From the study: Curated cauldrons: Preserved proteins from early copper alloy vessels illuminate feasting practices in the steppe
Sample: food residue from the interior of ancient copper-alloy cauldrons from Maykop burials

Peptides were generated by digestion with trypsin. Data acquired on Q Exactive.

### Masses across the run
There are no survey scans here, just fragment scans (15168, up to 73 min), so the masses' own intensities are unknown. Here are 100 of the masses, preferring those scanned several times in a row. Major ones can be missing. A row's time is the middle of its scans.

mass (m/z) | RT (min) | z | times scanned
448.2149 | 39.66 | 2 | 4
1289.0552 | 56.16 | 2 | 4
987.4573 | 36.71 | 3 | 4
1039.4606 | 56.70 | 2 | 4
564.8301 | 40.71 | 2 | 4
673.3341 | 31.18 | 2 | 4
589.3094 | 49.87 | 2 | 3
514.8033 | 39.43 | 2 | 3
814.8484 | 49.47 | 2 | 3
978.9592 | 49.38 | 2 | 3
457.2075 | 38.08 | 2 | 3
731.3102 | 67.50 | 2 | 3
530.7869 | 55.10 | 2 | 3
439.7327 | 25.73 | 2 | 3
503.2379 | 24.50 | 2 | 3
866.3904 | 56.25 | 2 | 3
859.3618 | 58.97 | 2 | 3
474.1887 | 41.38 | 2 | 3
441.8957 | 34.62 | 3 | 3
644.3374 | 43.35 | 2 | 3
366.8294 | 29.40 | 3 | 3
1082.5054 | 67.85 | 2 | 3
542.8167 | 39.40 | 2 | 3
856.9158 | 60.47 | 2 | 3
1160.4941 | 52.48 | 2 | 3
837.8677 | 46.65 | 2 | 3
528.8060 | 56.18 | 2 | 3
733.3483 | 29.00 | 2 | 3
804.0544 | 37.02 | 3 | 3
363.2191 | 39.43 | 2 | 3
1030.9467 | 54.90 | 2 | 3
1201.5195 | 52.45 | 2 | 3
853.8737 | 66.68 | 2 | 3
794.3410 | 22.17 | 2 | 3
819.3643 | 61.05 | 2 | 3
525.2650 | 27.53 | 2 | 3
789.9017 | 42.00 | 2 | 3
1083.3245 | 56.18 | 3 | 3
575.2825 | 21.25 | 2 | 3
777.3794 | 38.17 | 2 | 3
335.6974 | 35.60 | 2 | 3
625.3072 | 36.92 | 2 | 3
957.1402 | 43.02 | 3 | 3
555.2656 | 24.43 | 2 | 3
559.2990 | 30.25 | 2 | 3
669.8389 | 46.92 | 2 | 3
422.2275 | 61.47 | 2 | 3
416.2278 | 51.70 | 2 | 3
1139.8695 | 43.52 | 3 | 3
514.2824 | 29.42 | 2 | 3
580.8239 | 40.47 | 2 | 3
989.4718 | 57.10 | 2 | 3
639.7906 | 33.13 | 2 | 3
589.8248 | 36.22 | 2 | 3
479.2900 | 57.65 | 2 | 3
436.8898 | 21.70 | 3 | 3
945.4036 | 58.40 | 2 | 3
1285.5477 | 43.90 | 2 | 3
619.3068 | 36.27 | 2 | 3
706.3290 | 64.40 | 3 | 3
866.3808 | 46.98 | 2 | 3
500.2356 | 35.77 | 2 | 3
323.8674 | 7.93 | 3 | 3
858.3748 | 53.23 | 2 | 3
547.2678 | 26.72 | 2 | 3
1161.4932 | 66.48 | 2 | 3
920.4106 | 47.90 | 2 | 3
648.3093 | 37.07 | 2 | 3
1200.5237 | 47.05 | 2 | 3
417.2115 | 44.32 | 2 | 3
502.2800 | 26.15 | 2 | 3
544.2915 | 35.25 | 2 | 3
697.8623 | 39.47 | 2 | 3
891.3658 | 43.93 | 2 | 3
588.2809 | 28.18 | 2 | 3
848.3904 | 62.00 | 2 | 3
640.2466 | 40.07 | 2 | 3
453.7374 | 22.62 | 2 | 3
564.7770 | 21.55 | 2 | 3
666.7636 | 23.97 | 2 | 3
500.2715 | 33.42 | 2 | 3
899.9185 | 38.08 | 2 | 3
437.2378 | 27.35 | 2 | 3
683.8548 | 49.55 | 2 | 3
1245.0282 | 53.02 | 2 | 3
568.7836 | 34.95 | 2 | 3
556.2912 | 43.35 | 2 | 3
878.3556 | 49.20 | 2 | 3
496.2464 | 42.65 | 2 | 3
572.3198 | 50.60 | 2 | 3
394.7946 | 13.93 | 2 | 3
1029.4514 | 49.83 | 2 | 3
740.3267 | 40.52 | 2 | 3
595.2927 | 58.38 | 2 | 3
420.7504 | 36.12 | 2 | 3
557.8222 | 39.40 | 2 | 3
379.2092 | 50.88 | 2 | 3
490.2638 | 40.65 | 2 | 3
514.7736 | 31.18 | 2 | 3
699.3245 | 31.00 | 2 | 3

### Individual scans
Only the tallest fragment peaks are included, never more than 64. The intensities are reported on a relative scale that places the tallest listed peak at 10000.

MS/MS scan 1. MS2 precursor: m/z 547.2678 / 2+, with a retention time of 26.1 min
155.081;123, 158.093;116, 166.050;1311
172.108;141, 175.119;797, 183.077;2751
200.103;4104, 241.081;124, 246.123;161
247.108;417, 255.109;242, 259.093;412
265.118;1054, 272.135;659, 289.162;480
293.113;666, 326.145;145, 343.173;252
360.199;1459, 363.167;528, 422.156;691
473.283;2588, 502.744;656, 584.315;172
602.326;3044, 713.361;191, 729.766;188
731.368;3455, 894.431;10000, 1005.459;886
Candidates, best first:
* AQYEEIANR (99%)
Source protein: Keratin, type II cytoskeletal 5 (KRT5, P13647, Homo sapiens) (or a close relative), a common contaminant
Annotation: 175.119 y(1); 289.162 y(2); 360.199 y(3); 473.283 y(4); 602.326 y(5); 731.368 y(6); 894.431 y(7); 200.103 b(2); 363.167 b(3); 158.093 y(1)-NH3; 272.135 y(2)-NH3; 343.173 y(3)-NH3; 584.315 y(5)-H2O; 713.361 y(6)-H2O; 1005.459 y(8)-NH3; 502.744 y(8)-H2O 2+; 183.077 b(2)-NH3; 172.108 a(2); 241.081 internal EE-H2O; 259.093 internal EE; 265.118 internal YE-CO; 293.113 internal YE; 422.156 internal YEE

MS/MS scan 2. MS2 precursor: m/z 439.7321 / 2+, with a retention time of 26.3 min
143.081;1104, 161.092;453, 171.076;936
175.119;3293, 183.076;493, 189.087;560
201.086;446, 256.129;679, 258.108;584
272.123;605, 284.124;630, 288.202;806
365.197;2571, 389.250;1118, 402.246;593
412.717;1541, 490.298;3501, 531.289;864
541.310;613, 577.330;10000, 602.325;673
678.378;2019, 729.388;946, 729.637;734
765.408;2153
Candidates, best first:
* [+42.0106]-ASTSTTIR (99%)
Source protein: Keratin, type II cytoskeletal 6A (KRT6A, P02538, Homo sapiens) (or a close relative), a common contaminant
Annotation: 175.119 y(1); 288.202 y(2); 389.250 y(3); 490.298 y(4); 577.330 y(5); 678.378 y(6); 765.408 y(7); 201.086 b(2); 183.076 b(2)-H2O; 284.124 b(3)-H2O; 161.092 internal ST-CO; 171.076 internal ST-H2O; 189.087 internal ST

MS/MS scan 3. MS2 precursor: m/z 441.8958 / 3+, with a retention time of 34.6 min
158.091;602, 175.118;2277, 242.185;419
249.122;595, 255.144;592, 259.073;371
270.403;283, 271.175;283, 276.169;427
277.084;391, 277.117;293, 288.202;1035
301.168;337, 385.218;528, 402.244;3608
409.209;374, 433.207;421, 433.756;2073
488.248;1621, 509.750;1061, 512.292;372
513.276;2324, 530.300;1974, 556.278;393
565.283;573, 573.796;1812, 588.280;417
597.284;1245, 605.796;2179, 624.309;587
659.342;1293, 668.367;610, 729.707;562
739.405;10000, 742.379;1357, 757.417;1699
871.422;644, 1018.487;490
Candidates, best first:
* IKFEM[+15.9949]EQNLR (99%)
Source protein: Keratin, type I cytoskeletal 9 (KRT9, P35527, Homo sapiens) (or a close relative), a common contaminant
Annotation: 175.118 y(1); 288.202 y(2); 402.244 y(3); 530.300 y(4); 659.342 y(5); 605.796 y(9) 2+; 242.185 b(2); 158.091 y(1)-NH3; 271.175 y(2)-NH3; 385.218 y(3)-NH3; 512.292 y(4)-H2O; 513.276 y(4)-NH3; 742.379 y(6)-CH4SO; 871.422 y(7)-CH4SO; 1018.487 y(8)-CH4SO; 573.796 y(9)-CH4SO 2+; 597.284 y(9)-NH3 2+

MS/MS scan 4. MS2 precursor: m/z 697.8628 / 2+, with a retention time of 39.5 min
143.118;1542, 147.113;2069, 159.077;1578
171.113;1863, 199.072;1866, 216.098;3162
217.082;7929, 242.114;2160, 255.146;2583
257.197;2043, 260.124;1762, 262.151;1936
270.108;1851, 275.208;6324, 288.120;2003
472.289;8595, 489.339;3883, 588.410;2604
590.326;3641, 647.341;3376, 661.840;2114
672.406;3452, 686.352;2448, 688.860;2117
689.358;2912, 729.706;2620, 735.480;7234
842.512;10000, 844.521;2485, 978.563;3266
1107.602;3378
Candidates, best first:
* TN[+0.9840]AENEFVTIKK (90%)
Source protein: Keratin, type II cytoskeletal 1 (KRT1, P04264, Homo sapiens) (or a close relative), a common contaminant
Annotation: 147.113 y(1); 275.208 y(2); 489.339 y(4); 588.410 y(5); 735.480 y(6); 978.563 y(8); 1107.602 y(9); 647.341 y(11) 2+; 217.082 b(2); 288.120 b(3); 257.197 y(2)-H2O; 199.072 b(2)-H2O; 270.108 b(3)-H2O; 260.124 a(3); 688.860 parent-H2O 2+; 689.358 parent-H2O 2+ iso1

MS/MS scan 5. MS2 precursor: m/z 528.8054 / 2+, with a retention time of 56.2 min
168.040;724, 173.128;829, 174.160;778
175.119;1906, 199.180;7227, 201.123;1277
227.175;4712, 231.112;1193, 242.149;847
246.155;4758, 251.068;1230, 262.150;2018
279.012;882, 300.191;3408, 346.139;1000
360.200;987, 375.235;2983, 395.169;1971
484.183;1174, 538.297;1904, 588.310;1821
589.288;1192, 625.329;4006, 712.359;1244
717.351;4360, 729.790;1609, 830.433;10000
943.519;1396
Candidates, best first:
* IILEIDNAR (99%)
Source protein: IF rod domain-containing protein (JEQ12_002764, A0A836A889)
Annotation: 175.119 y(1); 246.155 y(2); 360.200 y(3); 588.310 y(5); 717.351 y(6); 830.433 y(7); 943.519 y(8); 227.175 b(2); 199.180 a(2)

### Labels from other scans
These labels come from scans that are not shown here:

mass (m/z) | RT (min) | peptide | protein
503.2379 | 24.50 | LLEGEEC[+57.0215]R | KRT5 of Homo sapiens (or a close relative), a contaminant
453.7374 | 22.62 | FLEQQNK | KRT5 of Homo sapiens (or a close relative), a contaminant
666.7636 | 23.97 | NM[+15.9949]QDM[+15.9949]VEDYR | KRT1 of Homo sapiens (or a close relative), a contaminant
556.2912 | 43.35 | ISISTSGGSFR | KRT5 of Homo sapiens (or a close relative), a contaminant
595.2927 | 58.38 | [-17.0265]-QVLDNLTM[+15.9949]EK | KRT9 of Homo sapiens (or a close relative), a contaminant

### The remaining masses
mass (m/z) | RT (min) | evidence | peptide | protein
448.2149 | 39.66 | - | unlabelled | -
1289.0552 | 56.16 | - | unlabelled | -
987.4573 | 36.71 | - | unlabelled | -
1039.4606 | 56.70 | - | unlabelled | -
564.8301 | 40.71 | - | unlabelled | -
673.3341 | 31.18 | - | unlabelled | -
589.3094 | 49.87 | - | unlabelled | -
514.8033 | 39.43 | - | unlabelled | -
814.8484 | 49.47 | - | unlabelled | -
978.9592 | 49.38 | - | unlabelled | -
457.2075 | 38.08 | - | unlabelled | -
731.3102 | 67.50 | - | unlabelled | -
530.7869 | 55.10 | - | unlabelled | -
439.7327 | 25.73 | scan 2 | [+42.0106]-ASTSTTIR | KRT6A of Homo sapiens (or a close relative), a contaminant
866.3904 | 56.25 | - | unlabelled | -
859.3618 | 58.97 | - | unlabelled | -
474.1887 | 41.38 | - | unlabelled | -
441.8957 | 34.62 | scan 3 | IKFEM[+15.9949]EQNLR | KRT9 of Homo sapiens (or a close relative), a contaminant
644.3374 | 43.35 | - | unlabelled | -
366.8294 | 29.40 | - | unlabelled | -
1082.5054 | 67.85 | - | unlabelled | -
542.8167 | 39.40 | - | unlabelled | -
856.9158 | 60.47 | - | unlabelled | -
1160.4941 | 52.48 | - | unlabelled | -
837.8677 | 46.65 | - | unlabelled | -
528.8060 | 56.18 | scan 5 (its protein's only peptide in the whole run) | IILEIDNAR | IF rod domain-containing protein (A0A836A889) (rests on one peptide)
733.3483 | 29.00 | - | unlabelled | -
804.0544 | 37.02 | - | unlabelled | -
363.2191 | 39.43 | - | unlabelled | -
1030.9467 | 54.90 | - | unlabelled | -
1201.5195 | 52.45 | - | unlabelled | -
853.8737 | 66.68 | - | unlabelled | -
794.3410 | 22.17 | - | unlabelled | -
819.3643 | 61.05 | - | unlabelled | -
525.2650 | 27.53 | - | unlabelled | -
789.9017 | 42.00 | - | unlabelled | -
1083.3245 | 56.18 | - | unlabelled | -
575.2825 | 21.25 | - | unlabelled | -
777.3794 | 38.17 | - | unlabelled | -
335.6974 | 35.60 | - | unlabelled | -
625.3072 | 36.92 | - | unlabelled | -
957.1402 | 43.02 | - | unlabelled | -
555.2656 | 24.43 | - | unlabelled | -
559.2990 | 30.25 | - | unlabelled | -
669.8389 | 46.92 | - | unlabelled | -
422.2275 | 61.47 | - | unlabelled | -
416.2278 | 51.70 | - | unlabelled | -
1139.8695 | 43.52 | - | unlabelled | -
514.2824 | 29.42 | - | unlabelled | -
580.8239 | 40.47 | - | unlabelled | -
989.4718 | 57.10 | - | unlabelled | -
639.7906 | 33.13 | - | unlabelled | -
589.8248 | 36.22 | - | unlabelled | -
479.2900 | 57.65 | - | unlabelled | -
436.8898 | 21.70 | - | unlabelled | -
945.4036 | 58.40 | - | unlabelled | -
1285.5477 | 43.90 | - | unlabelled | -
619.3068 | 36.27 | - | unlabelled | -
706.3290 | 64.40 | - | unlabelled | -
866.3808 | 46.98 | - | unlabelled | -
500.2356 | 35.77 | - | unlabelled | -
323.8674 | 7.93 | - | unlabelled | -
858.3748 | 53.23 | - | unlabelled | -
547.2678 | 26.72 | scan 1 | AQYEEIANR | KRT5 of Homo sapiens (or a close relative), a contaminant
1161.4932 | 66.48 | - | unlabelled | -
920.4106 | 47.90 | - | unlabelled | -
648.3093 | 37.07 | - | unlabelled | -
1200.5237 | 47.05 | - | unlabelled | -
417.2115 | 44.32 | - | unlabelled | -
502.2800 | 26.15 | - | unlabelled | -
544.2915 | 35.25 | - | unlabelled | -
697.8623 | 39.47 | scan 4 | TN[+0.9840]AENEFVTIKK | KRT1 of Homo sapiens (or a close relative), a contaminant
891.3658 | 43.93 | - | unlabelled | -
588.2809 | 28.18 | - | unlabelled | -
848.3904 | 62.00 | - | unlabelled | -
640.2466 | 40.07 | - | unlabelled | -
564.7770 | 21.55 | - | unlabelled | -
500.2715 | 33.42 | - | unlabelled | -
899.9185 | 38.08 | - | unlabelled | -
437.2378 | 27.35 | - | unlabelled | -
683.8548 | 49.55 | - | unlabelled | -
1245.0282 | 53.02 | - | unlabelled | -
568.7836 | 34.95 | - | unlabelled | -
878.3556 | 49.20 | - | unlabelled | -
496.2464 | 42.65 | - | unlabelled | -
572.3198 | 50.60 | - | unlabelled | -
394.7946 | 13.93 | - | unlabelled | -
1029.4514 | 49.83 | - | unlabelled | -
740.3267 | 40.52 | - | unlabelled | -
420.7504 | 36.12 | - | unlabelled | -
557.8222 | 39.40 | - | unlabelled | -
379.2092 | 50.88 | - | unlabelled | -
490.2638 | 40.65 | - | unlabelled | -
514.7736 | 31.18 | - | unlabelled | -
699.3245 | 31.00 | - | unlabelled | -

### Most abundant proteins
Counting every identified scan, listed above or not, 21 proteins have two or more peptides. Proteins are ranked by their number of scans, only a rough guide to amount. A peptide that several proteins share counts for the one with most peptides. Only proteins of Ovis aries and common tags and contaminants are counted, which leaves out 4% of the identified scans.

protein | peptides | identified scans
Trypsin (P00761, Sus scrofa), a common contaminant | 10 | 106
Keratin, type II cytoskeletal 1 (KRT1, P04264, Homo sapiens), a common contaminant | 31 | 98
Keratin, type I cytoskeletal 10 (KRT10, P13645, Homo sapiens), a common contaminant | 26 | 91
Keratin, type II cytoskeletal 5 (KRT5, P13647, Homo sapiens), a common contaminant | 21 | 41
Keratin, type I cytoskeletal 9 (KRT9, P35527, Homo sapiens), a common contaminant | 14 | 40
Keratin, type II cytoskeletal 2 epidermal (KRT2, P35908, Homo sapiens), a common contaminant | 10 | 31
Keratin, type I cytoskeletal 14 (KRT14, P02533, Homo sapiens), a common contaminant | 17 | 26
Keratin, type II cytoskeletal 6A (KRT6A, P02538, Homo sapiens), a common contaminant | 11 | 22
Keratin, type II microfibrillar, component 7C (P15241) | 14 | 18
Keratin, type I microfibrillar 48 kDa, component 8C-1 (P02534) | 9 | 11
Keratin, type I cytoskeletal 16 (KRT16, P08779, Homo sapiens), a common contaminant | 5 | 7
Desmoplakin (DSP, A0AC11CP10) | 6 | 6
Keratin, type II cytoskeletal 6B (KRT6B, P04259, Homo sapiens), a common contaminant | 2 | 5
Collagen type I alpha 2 chain (COL1A2, A0AC11C1N4) | 4 | 4
Keratin, type I cytoskeletal 17 (KRT17, Q04695, Homo sapiens), a common contaminant | 3 | 3
Collagen alpha-1(I) chain (JEQ12_002924, A0A835ZZ30) | 3 | 3
Annexin A2 (ANXA2, A2SW69) | 2 | 2
Albumin (ALB, P02769, Bos taurus), a common contaminant | 2 | 2
Albumin (ALB, P02768, Homo sapiens), a common contaminant | 2 | 2
Dermcidin (DCD, P81605, Homo sapiens), a common contaminant | 2 | 2
IF rod domain-containing protein (JEQ12_014362, A0A836ACW5) | 2 | 2